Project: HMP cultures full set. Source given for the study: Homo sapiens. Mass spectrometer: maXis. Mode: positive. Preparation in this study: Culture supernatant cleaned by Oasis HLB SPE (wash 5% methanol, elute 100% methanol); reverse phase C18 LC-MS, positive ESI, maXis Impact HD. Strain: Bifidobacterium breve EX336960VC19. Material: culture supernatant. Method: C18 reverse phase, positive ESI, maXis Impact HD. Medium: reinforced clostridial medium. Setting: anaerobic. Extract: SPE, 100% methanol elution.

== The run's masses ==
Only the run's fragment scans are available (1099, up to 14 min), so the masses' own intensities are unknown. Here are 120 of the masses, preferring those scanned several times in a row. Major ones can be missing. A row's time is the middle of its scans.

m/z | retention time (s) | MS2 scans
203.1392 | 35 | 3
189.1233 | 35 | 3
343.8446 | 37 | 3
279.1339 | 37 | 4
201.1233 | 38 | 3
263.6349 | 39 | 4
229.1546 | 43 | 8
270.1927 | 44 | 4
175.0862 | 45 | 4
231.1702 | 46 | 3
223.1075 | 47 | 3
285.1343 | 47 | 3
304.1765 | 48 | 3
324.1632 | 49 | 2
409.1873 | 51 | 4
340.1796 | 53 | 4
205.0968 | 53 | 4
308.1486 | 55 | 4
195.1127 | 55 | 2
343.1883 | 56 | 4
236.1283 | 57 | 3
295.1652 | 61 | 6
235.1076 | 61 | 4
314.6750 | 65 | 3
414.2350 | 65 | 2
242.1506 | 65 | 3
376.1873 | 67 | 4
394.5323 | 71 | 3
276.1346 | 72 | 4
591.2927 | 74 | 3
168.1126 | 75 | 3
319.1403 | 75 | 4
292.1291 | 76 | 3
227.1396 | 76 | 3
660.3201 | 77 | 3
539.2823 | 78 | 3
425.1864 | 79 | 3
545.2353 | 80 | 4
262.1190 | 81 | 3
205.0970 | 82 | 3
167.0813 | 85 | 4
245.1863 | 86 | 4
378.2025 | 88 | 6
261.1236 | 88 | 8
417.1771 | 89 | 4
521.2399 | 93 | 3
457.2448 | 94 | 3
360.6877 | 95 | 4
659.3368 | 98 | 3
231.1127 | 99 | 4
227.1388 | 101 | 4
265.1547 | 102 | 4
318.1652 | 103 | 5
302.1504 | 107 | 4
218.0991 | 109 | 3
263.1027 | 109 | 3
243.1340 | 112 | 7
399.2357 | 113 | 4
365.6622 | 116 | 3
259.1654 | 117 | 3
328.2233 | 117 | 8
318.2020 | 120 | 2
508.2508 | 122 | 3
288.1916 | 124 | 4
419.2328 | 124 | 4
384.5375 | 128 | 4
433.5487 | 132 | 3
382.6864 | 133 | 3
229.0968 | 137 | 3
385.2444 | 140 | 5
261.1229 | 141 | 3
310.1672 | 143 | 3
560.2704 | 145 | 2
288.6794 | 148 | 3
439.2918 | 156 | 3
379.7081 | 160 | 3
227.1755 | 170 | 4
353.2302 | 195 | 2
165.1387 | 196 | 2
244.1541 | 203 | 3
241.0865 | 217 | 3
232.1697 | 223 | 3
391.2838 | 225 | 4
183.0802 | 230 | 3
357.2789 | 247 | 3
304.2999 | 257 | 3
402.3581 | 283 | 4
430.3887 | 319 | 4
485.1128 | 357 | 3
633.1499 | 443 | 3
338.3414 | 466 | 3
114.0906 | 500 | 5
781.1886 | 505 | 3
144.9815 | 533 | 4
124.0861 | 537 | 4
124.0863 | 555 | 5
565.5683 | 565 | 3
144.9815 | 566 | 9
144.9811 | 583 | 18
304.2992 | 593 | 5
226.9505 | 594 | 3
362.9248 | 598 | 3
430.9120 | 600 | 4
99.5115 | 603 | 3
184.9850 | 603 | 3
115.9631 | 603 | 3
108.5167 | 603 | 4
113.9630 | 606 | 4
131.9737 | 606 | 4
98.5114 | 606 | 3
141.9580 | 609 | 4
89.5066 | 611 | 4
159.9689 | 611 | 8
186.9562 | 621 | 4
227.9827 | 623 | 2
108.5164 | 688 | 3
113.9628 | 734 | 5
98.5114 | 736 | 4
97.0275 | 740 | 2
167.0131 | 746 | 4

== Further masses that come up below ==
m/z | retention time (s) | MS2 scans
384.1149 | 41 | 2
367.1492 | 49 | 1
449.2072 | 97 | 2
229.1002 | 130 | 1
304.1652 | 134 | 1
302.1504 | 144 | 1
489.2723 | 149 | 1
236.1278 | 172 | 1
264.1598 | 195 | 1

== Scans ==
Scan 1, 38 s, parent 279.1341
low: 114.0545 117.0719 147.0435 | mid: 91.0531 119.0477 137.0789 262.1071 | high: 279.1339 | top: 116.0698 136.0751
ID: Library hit: tyrosyl-proline; C14H18N2O4; [M+H]+; NC(Cc1ccc(O)cc1)C(=O)N1CCCC1C(=O)O. Regioisomers cannot be ruled out by MS2.
Fragment ions:
279.1339: C14H19N2O4+ precursor
262.1071: C14H16NO4+ (NH3 lost)
147.0435: C9H7O2+
136.0751: C8H10NO+ tyrosine immonium
119.0477: C8H7O+
116.0698: C5H10NO2+ (*N1CCCC1C(=O)O)
114.0545: C5H8NO2+ (*N1CCCC1C(=O)O)
91.0531: C7H7+ benzyl/tropylium

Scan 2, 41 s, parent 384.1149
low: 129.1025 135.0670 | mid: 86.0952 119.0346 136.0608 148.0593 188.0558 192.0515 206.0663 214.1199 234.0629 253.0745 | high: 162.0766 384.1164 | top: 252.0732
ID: [M+H]+ of C14H17N5O8. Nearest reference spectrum S-N6-succinyladenosine, O=C(O)CC(Nc1ncnc2c1ncn2C1OC(CO)C(O)C1O)C(=O)O; the fit is partial, so an isomer is as likely. Compound class: Nucleosides, nucleotides, and analogues > Purine nucleosides.
Fragment ions:
384.1164: C14H18N5O8+ precursor
192.0515: C7H6N5O2+
188.0558: C8H6N5O+
162.0766: C7H8N5+
148.0593: C5H10NO4+

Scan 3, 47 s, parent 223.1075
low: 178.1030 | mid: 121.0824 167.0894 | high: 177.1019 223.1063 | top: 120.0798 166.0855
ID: Level 2: Glycyl-L-phenylalanine | C11H14N2O3 | [M+H]+ | NCC(=O)NC(Cc1ccccc1)C(=O)O A positional isomer or stereoisomer could give the same spectrum. (Carboxylic acids and derivatives).
Fragment ions:
223.1063: C11H15N2O3+ precursor
177.1019: C10H13N2O+ (CH2O2 lost)
166.0855: C9H12NO2+ (*NC(Cc1ccccc1)C(=O)O)
120.0798: C8H10N+ phenylalanine immonium

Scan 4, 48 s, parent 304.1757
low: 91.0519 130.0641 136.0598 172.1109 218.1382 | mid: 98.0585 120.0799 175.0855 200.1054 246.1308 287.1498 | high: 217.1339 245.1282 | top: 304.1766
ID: [M+H]+ of C15H21N5O2; probably N=C(N)NCCCC1NC(=O)C(Cc2ccccc2)NC1=O or a near isomer. Class: Carboxylic acids and derivatives.
Fragment ions:
304.1766: C15H22N5O2+ precursor
287.1498: C15H19N4O2+ (NH3 lost)
245.1282: C14H17N2O2+ (CH5N3 lost)
217.1339: C13H17N2O+ (C2H5N3O lost)
200.1054: C13H14NO+
175.0855: C10H11N2O+
172.1109: C12H14N+
136.0598: C5H6N5+
120.0799: C8H10N+

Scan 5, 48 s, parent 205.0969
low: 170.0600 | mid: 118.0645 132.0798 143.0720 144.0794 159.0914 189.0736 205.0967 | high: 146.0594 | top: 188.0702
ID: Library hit: Tryptophan; C11H12N2O2; [M+H]+; NC(Cc1c[nH]c2ccccc12)C(=O)O. The spectrum does not separate it from O=C(O)CNCc1c[nH]c2ccccc12. Class: Organoheterocyclic compounds / Indoles and derivatives.
Fragment ions:
205.0967: C11H13N2O2+ precursor
188.0702: C11H10NO2+ (NH3 lost)
170.0600: C11H8NO+ (H2O + NH3 lost)
159.0914: C10H11N2+ (CH2O2 lost)
146.0594: C9H8NO+ (C2H5NO lost)
144.0794: C10H10N+ (CH3NO2 lost)
132.0798: C9H10N+ (C2H3NO2 lost)
118.0645: C8H8N+ (C3H5NO2 lost)

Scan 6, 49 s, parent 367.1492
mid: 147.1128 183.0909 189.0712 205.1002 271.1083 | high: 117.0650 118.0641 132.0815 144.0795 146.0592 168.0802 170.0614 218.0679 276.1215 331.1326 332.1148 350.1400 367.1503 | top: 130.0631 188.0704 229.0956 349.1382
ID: [M+H]+ of C17H22N2O7; probably 1-beta-D-Glucopyranosyl-L-tryptophan, NC(Cc1cn(C2OC(CO)C(O)C(O)C2O)c2ccccc12)C(=O)O or a near isomer.
Fragment ions:
367.1503: C17H23N2O7+ precursor
349.1382: C17H21N2O6+ (H2O lost)
276.1215: C15H18NO4+ (C2H5NO3 lost)
229.0956: C13H13N2O2+
218.0679: C11H10N2O3+•
205.1002: C16H13+
188.0704: C11H10NO2+
183.0909: C12H11N2+
168.0802: C12H10N+
147.1128: C6H15N2O2+
146.0592: C9H8NO+
144.0795: C10H10N+
130.0631: C9H8N+
118.0641: C8H8N+
117.0650: C4H9N2O2+

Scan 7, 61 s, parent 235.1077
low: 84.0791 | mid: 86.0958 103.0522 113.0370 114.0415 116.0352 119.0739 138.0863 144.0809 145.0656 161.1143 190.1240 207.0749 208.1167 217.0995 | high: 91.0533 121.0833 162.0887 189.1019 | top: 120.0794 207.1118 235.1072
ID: [M+H]+ of C12H14N2O3; probably CYCLO(-PHE-SER), O=C1NC(Cc2ccccc2)C(=O)NC1CO or a near isomer.
Fragment ions:
235.1072: C12H15N2O3+ precursor
207.1118: C11H15N2O2+ (CO lost)
207.0749: C10H11N2O3+ (C2H4 lost)
189.1019: C11H13N2O+ (CH2O2 lost)
144.0809: C10H10N+ (C2H5NO3 lost)
120.0794: C8H10N+
113.0370: C9H5+
91.0533: C7H7+

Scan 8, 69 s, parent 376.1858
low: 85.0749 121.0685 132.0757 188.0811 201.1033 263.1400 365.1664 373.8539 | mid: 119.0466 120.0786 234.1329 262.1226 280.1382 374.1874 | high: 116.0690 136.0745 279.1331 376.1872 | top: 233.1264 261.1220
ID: [M+H]+ of C19H25N3O5; probably Pro-Tyr-Pro, O=C(NC(Cc1ccc(O)cc1)C(=O)N1CCCC1C(=O)O)C1CCCN1 or a near isomer.
Fragment ions:
376.1872: C19H26N3O5+ precursor
279.1331: C14H19N2O4+ (C5H7NO lost)
261.1220: C14H17N2O3+
234.1329: C10H20NO5+
233.1264: C13H17N2O2+
136.0745: C8H10NO+
116.0690: C5H10NO2+

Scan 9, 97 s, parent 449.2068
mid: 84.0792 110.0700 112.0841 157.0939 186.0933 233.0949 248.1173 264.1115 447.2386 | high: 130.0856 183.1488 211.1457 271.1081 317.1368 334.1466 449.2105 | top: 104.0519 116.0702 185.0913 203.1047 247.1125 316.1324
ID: Tentatively CSCCC(NC(=O)C(NC(=O)C(N)C(C)O)C(C)O)C(=O)N1CCCC1C(=O)O or a related isomer (C18H32N4O7S, [M+H]+). Class: Carboxylic acids and derivatives.
Fragment ions:
334.1466: C12H22N4O7+•
247.1125: C15H19OS+
211.1457: C16H19+
203.1047: C13H15O2+
185.0913: C8H13N2O3+
183.1488: C10H19N2O+
130.0856: C6H12NO2+
116.0702: C5H10NO2+
110.0700: C5H8N3+
104.0519: C4H10NS+
84.0792: C5H10N+

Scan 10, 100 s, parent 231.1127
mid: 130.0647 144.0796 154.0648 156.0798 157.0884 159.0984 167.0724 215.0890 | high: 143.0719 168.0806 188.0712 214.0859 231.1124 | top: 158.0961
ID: Neutral formula C13H14N2O2 ([M+H]+); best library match Tetrahydroharman-3-carboxylic acid, SMILES CC1NC(C(=O)O)Cc2c1[nH]c1ccccc21. Regioisomers cannot be ruled out by MS2. Belongs to Alkaloids and derivatives / Harmala alkaloids.
Fragment ions:
231.1124: C13H15N2O2+ precursor
214.0859: C13H12NO2+ (NH3 lost)
168.0806: C12H10N+ (CH5NO2 lost)
158.0961: C11H12N+ (C2H3NO2 lost)
156.0798: C11H10N+ (C2H5NO2 lost)
154.0648: C11H8N+ (C2H7NO2 lost)
144.0796: C10H10N+ (C3H5NO2 lost)
143.0719: C10H9N+•
130.0647: C9H8N+ indolylmethyl (quinolinium)

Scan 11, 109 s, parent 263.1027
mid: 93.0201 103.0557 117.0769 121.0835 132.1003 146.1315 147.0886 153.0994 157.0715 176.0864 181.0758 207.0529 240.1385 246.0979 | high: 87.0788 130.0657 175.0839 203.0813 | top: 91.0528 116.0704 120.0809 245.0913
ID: Tentatively O=C(O)CC1NC(=O)C(Cc2ccccc2)NC1=O or a related isomer (C13H14N2O4, [M+H]+). Class: Carboxylic acids and derivatives.
Fragment ions:
246.0979: C13H14N2O3+•
245.0913: C13H13N2O3+ (H2O lost)
203.0813: C11H11N2O2+ (C2H4O2 lost)
181.0758: C12H9N2+
120.0809: C8H10N+
116.0704: C5H10NO2+
91.0528: C7H7+
87.0788: C5H11O+

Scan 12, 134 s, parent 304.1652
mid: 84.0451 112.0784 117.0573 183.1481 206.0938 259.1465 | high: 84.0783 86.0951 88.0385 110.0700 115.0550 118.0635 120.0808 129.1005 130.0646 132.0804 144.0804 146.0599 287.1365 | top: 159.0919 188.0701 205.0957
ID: Tentatively tryptophylvaline, CC(C)C(NC(=O)C(N)Cc1c[nH]c2ccccc12)C(=O)O or a related isomer (C16H21N3O3, [M+H]+). Class: Carboxylic acids and derivatives.
Fragment ions:
287.1365: C16H19N2O3+ (NH3 lost)
206.0938: C15H12N+
205.0957: C11H13N2O2+ (C5H9NO lost)
188.0701: C11H10NO2+
183.1481: C10H19N2O+
159.0919: C10H11N2+
146.0599: C9H8NO+
144.0804: C10H10N+
132.0804: C9H10N+
130.0646: C9H8N+
129.1005: C6H13N2O+
120.0808: C8H10N+
118.0635: C8H8N+
110.0700: C5H8N3+
88.0385: C3H6NO2+
86.0951: C5H12N+
84.0451: C4H6NO+

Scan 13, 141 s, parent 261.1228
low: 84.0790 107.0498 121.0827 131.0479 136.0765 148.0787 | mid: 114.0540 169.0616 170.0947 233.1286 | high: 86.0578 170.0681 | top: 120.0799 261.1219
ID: C14H16N2O3, [M+H]+: cyclo(Phe-4-Hyp) or an isomer (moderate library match). O=C1NC(Cc2ccccc2)C(=O)N2CC(O)CC12. Compound class: Carboxylic acids and derivatives.
Fragment ions:
261.1219: C14H17N2O3+ precursor
233.1286: C13H17N2O2+ (CO lost)
170.0681: C7H10N2O3+•
131.0479: C9H7O+
120.0799: C8H10N+
114.0540: C5H8NO2+

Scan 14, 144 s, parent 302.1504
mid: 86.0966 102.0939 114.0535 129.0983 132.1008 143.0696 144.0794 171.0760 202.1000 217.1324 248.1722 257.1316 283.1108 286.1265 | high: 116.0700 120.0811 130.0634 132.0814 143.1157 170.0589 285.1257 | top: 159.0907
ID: [M+H]+ of C16H19N3O3; probably trp-pro, NC(Cc1c[nH]c2ccccc12)C(=O)N1CCCC1C(=O)O or a near isomer.
Fragment ions:
217.1324: C13H17N2O+ (C3H3NO2 lost)
171.0760: C7H11N2O3+
170.0589: C11H8NO+
159.0907: C10H11N2+
144.0794: C10H10N+
143.0696: C7H11O3+
132.1008: C6H14NO2+
130.0634: C9H8N+
120.0811: C8H10N+
116.0700: C5H10NO2+
114.0535: C5H8NO2+
86.0966: C5H12N+

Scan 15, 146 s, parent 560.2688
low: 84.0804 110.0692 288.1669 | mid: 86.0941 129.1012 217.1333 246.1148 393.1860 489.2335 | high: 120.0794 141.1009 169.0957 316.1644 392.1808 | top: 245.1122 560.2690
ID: [M+H]+ of C27H37N5O8; probably CC(N)C(=O)N1CCCC1C(=O)NC(Cc1ccccc1)C(=O)N1CCCC1C(=O)NC(CCC(=O)O)C(=O)O or a near isomer. Class: Polypeptides.
Fragment ions:
489.2335: C24H33N4O7+ (C3H5NO lost)
316.1644: C17H22N3O3+
245.1122: C10H17N2O5+
217.1333: C13H17N2O+
169.0957: C8H13N2O2+
141.1009: C7H13N2O+
129.1012: C6H13N2O+
120.0794: C8H10N+

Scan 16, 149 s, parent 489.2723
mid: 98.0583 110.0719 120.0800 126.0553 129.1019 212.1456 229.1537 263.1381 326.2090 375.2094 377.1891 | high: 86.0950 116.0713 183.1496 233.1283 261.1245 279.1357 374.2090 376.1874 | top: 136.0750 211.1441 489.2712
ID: Tentatively CC(C)CC(N)C(=O)N1CCCC1C(=O)NC(Cc1ccc(O)cc1)C(=O)N1CCCC1C(=O)O or a related isomer (C25H36N4O6, [M+H]+).
Fragment ions:
489.2712: C25H37N4O6+ precursor
326.2090: C21H28NO2+
279.1357: C19H19O2+
263.1381: C14H19N2O3+
233.1283: C13H17N2O2+
229.1537: C11H21N2O3+
211.1441: C11H19N2O2+
136.0750: C8H10NO+
129.1019: C6H13N2O+
126.0553: C6H8NO2+
120.0800: C8H10N+
86.0950: C5H12N+
Chance of each structure for C25H36N4O6 [M+H]+:
0.34 CC(C)CC(N)C(=O)N1CCCC1C(=O)NC(Cc1ccc(O)cc1)C(=O)N1CCCC1C(=O)O
0.06 CCC(C)C(N)C(=O)N1CCCC1C(=O)NC(Cc1ccc(O)cc1)C(=O)N1CCCC1C(=O)O (in silico)
0.60 none of these

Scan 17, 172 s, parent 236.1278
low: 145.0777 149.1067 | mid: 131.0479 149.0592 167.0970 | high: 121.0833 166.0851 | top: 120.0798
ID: Level 2: Phe-C4:0 | C13H17NO3 | [M+H]+ | CCCC(=O)NC(Cc1ccccc1)C(=O)O Stereochemistry is not determined.
Fragment ions:
166.0851: C9H12NO2+ (*NC(Cc1ccccc1)C(=O)O)
149.0592: C9H9O2+ (*C(Cc1ccccc1)C(=O)O)
131.0479: C9H7O+
120.0798: C8H10N+ phenylalanine immonium

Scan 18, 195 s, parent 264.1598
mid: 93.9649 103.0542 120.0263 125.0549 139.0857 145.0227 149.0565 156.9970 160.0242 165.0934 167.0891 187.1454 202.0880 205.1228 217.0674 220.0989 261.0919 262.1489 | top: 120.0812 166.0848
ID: [M+H]+ of C15H21NO3; best candidate, uncertain: Phe-C6:0, CCCCCC(=O)NC(Cc1ccccc1)C(=O)O. Class: Carboxylic acids and derivatives.
Fragment ions:
166.0848: C9H12NO2+ (C6H10O lost)
120.0812: C8H10N+
103.0542: C8H7+
Chance of each structure for C15H21NO3 [M+H]+:
0.54 Phe-C6:0, CCCCCC(=O)NC(Cc1ccccc1)C(=O)O
0.33 2-(4-methylpentanoylamino)-3-phenylpropanoic acid, CC(C)CCC(=O)NC(Cc1ccccc1)C(=O)O
0.13 none of these

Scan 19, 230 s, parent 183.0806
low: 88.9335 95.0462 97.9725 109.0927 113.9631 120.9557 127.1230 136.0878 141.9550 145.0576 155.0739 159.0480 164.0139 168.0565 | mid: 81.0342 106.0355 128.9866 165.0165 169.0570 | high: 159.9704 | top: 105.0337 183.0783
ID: [M+H]+ of C13H10O, probably Benzophenone, O=C(c1ccccc1)c1ccccc1. Class: Benzene and substituted derivatives.
Fragment ions:
183.0783: C13H11O+ precursor
105.0337: C7H5O+ benzoyl
81.0342: C5H5O+
Chance of each structure for C13H10O [M+H]+:
0.89 Benzophenone, O=C(c1ccccc1)c1ccccc1
0.11 none of these

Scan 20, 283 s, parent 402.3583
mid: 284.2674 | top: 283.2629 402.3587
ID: [M]+ of C23H48NO4; probably 2-hexadecanoyloxyethyl-bis(2-hydroxyethyl)-methylazanium, CCCCCCCCCCCCCCCC(=O)OCC[N+](C)(CCO)CCO or a near isomer.
Fragment ions:
402.3587: C23H48NO4+ precursor
283.2629: C18H35O2+

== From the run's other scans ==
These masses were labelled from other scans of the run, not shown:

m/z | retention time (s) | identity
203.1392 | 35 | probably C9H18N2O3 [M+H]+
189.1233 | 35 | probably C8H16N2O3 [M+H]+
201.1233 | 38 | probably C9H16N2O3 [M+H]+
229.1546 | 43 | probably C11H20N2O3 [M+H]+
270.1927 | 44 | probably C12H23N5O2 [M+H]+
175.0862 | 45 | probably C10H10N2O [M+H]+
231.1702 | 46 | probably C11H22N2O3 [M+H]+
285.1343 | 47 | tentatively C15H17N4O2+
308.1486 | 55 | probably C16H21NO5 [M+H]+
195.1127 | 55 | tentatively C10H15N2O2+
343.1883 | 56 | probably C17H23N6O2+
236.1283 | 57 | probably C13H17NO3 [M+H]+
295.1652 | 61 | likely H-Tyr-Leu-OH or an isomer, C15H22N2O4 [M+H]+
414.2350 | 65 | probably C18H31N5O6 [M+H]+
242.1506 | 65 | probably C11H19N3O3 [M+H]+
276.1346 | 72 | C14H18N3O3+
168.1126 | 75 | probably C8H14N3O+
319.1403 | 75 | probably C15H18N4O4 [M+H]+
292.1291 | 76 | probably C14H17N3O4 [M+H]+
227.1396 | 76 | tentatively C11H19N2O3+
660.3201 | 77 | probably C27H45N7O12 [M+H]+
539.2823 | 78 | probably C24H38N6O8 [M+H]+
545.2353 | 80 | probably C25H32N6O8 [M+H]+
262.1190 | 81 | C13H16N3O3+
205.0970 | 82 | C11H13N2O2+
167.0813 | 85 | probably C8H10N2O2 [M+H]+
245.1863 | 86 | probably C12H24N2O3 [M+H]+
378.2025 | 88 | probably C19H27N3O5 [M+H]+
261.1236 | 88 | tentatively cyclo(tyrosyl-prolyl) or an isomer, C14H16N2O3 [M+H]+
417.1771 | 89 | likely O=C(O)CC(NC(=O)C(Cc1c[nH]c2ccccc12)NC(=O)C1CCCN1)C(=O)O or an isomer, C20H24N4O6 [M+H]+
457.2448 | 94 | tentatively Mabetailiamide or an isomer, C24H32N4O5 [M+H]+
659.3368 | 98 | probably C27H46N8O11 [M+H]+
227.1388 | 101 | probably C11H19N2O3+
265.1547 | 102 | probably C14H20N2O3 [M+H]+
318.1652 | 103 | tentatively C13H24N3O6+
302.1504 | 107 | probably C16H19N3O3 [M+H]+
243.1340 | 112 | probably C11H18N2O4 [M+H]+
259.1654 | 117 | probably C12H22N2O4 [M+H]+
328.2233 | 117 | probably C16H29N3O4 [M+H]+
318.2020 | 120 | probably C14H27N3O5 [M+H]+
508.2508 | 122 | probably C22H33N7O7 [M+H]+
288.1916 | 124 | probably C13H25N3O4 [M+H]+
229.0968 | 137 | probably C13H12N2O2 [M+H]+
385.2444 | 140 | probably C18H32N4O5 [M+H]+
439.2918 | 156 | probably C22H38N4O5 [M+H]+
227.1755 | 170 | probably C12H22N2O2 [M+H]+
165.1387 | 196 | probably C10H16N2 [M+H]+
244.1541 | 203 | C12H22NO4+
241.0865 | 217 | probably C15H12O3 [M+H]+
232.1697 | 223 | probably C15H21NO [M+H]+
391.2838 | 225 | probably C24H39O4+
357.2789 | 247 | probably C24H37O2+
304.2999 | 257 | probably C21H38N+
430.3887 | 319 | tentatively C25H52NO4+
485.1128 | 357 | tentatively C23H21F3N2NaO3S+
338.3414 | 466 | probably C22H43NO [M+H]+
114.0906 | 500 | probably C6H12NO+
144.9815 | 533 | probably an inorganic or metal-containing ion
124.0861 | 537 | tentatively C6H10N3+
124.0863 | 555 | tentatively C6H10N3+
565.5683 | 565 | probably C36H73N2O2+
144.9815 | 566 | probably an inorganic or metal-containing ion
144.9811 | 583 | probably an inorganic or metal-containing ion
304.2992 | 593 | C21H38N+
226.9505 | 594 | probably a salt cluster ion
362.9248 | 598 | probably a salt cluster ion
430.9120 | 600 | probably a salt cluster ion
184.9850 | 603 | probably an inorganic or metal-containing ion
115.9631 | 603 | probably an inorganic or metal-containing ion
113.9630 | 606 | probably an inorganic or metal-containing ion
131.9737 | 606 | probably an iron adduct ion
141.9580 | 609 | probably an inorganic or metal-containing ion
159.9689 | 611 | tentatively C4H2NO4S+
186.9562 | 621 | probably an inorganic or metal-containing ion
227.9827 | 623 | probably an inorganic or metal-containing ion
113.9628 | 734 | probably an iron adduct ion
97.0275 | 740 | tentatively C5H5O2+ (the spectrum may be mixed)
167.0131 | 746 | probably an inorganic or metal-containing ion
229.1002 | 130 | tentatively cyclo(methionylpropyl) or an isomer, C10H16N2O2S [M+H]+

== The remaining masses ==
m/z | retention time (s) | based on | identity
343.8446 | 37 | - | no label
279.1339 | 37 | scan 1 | putatively tyrosyl-proline, C14H18N2O4 [M+H]+
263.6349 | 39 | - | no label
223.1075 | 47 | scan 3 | putatively Glycyl-L-phenylalanine, C11H14N2O3 [M+H]+
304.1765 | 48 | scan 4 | likely N=C(N)NCCCC1NC(=O)C(Cc2ccccc2)NC1=O or an isomer, C15H21N5O2 [M+H]+
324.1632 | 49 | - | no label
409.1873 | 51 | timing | probably [2M+H]+ of the molecule that gives 205.0968 (putatively Tryptophan or an isomer)
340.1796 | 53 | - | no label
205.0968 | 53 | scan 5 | putatively Tryptophan or an isomer, C11H12N2O2 [M+H]+
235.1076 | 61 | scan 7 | likely CYCLO(-PHE-SER) or an isomer, C12H14N2O3 [M+H]+
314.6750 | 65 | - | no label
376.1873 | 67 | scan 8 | likely Pro-Tyr-Pro or an isomer, C19H25N3O5 [M+H]+
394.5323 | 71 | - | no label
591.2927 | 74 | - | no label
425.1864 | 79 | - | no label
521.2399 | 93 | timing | probably [2M+H]+ of the molecule that gives 261.1236 (tentatively cyclo(tyrosyl-prolyl) or an isomer)
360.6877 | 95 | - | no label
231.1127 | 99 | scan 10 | putatively Tetrahydroharman-3-carboxylic acid, C13H14N2O2 [M+H]+
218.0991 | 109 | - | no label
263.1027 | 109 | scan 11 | tentatively O=C(O)CC1NC(=O)C(Cc2ccccc2)NC1=O or an isomer, C13H14N2O4 [M+H]+
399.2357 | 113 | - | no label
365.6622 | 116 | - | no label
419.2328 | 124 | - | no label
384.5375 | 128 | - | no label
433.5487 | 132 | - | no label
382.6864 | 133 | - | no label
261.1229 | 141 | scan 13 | tentatively cyclo(Phe-4-Hyp) or an isomer, C14H16N2O3 [M+H]+
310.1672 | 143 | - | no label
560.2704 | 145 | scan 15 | likely CC(N)C(=O)N1CCCC1C(=O)NC(Cc1ccccc1)C(=O)N1CCCC1C(=O)NC(CCC(=O)O)C(=O)O or an isomer, C27H37N5O8 [M+H]+
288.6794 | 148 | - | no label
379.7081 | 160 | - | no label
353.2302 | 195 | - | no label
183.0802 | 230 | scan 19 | likely Benzophenone, C13H10O [M+H]+, usually a lab contaminant
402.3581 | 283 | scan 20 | likely 2-hexadecanoyloxyethyl-bis(2-hydroxyethyl)-methylazanium or an isomer, C23H48NO4 [M]+, usually a lab contaminant
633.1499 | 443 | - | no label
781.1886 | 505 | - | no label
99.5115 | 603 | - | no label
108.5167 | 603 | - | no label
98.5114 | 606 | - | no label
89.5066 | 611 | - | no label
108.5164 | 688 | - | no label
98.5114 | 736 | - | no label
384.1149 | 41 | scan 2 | tentatively S-N6-succinyladenosine or an isomer, C14H17N5O8 [M+H]+
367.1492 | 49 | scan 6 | likely 1-beta-D-Glucopyranosyl-L-tryptophan or an isomer, C17H22N2O7 [M+H]+
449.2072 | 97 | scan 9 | tentatively CSCCC(NC(=O)C(NC(=O)C(N)C(C)O)C(C)O)C(=O)N1CCCC1C(=O)O or an isomer, C18H32N4O7S [M+H]+
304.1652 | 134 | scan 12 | tentatively tryptophylvaline or an isomer, C16H21N3O3 [M+H]+
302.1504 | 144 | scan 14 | likely trp-pro or an isomer, C16H19N3O3 [M+H]+
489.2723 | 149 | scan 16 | tentatively CC(C)CC(N)C(=O)N1CCCC1C(=O)NC(Cc1ccc(O)cc1)C(=O)N1CCCC1C(=O)O or an isomer, C25H36N4O6 [M+H]+
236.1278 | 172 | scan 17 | putatively Phe-C4:0, C13H17NO3 [M+H]+
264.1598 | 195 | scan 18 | tentatively Phe-C6:0, C15H21NO3 [M+H]+

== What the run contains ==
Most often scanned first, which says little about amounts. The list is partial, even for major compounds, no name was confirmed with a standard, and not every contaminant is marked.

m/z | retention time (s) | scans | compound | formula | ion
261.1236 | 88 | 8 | tentatively cyclo(tyrosyl-prolyl) or an isomer | C14H16N2O3 | [M+H]+
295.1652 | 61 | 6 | likely H-Tyr-Leu-OH or an isomer | C15H22N2O4 | [M+H]+
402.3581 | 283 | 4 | likely 2-hexadecanoyloxyethyl-bis(2-hydroxyethyl)-methylazanium or an isomer, usually a lab contaminant | C23H48NO4 | [M]+
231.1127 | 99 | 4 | putatively Tetrahydroharman-3-carboxylic acid | C13H14N2O2 | [M+H]+
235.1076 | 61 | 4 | likely CYCLO(-PHE-SER) or an isomer | C12H14N2O3 | [M+H]+
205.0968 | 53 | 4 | putatively Tryptophan or an isomer | C11H12N2O2 | [M+H]+
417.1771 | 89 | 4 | likely O=C(O)CC(NC(=O)C(Cc1c[nH]c2ccccc12)NC(=O)C1CCCN1)C(=O)O or an isomer | C20H24N4O6 | [M+H]+
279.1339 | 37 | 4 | putatively tyrosyl-proline | C14H18N2O4 | [M+H]+
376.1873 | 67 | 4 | likely Pro-Tyr-Pro or an isomer | C19H25N3O5 | [M+H]+
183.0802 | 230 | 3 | likely Benzophenone, usually a lab contaminant | C13H10O | [M+H]+
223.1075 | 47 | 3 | putatively Glycyl-L-phenylalanine | C11H14N2O3 | [M+H]+
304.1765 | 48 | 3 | likely N=C(N)NCCCC1NC(=O)C(Cc2ccccc2)NC1=O or an isomer | C15H21N5O2 | [M+H]+
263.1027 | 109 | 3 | tentatively O=C(O)CC1NC(=O)C(Cc2ccccc2)NC1=O or an isomer | C13H14N2O4 | [M+H]+
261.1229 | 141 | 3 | tentatively cyclo(Phe-4-Hyp) or an isomer | C14H16N2O3 | [M+H]+
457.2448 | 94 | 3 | tentatively Mabetailiamide or an isomer | C24H32N4O5 | [M+H]+
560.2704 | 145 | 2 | likely CC(N)C(=O)N1CCCC1C(=O)NC(Cc1ccccc1)C(=O)N1CCCC1C(=O)NC(CCC(=O)O)C(=O)O or an isomer | C27H37N5O8 | [M+H]+
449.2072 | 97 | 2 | tentatively CSCCC(NC(=O)C(NC(=O)C(N)C(C)O)C(C)O)C(=O)N1CCCC1C(=O)O or an isomer | C18H32N4O7S | [M+H]+
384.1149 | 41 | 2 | tentatively S-N6-succinyladenosine or an isomer | C14H17N5O8 | [M+H]+
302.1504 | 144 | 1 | likely trp-pro or an isomer | C16H19N3O3 | [M+H]+
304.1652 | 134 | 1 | tentatively tryptophylvaline or an isomer | C16H21N3O3 | [M+H]+
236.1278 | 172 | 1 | putatively Phe-C4:0 | C13H17NO3 | [M+H]+
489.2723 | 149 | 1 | tentatively CC(C)CC(N)C(=O)N1CCCC1C(=O)NC(Cc1ccc(O)cc1)C(=O)N1CCCC1C(=O)O or an isomer | C25H36N4O6 | [M+H]+
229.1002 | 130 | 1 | tentatively cyclo(methionylpropyl) or an isomer | C10H16N2O2S | [M+H]+
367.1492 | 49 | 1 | likely 1-beta-D-Glucopyranosyl-L-tryptophan or an isomer | C17H22N2O7 | [M+H]+
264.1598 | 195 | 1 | tentatively Phe-C6:0 | C15H21NO3 | [M+H]+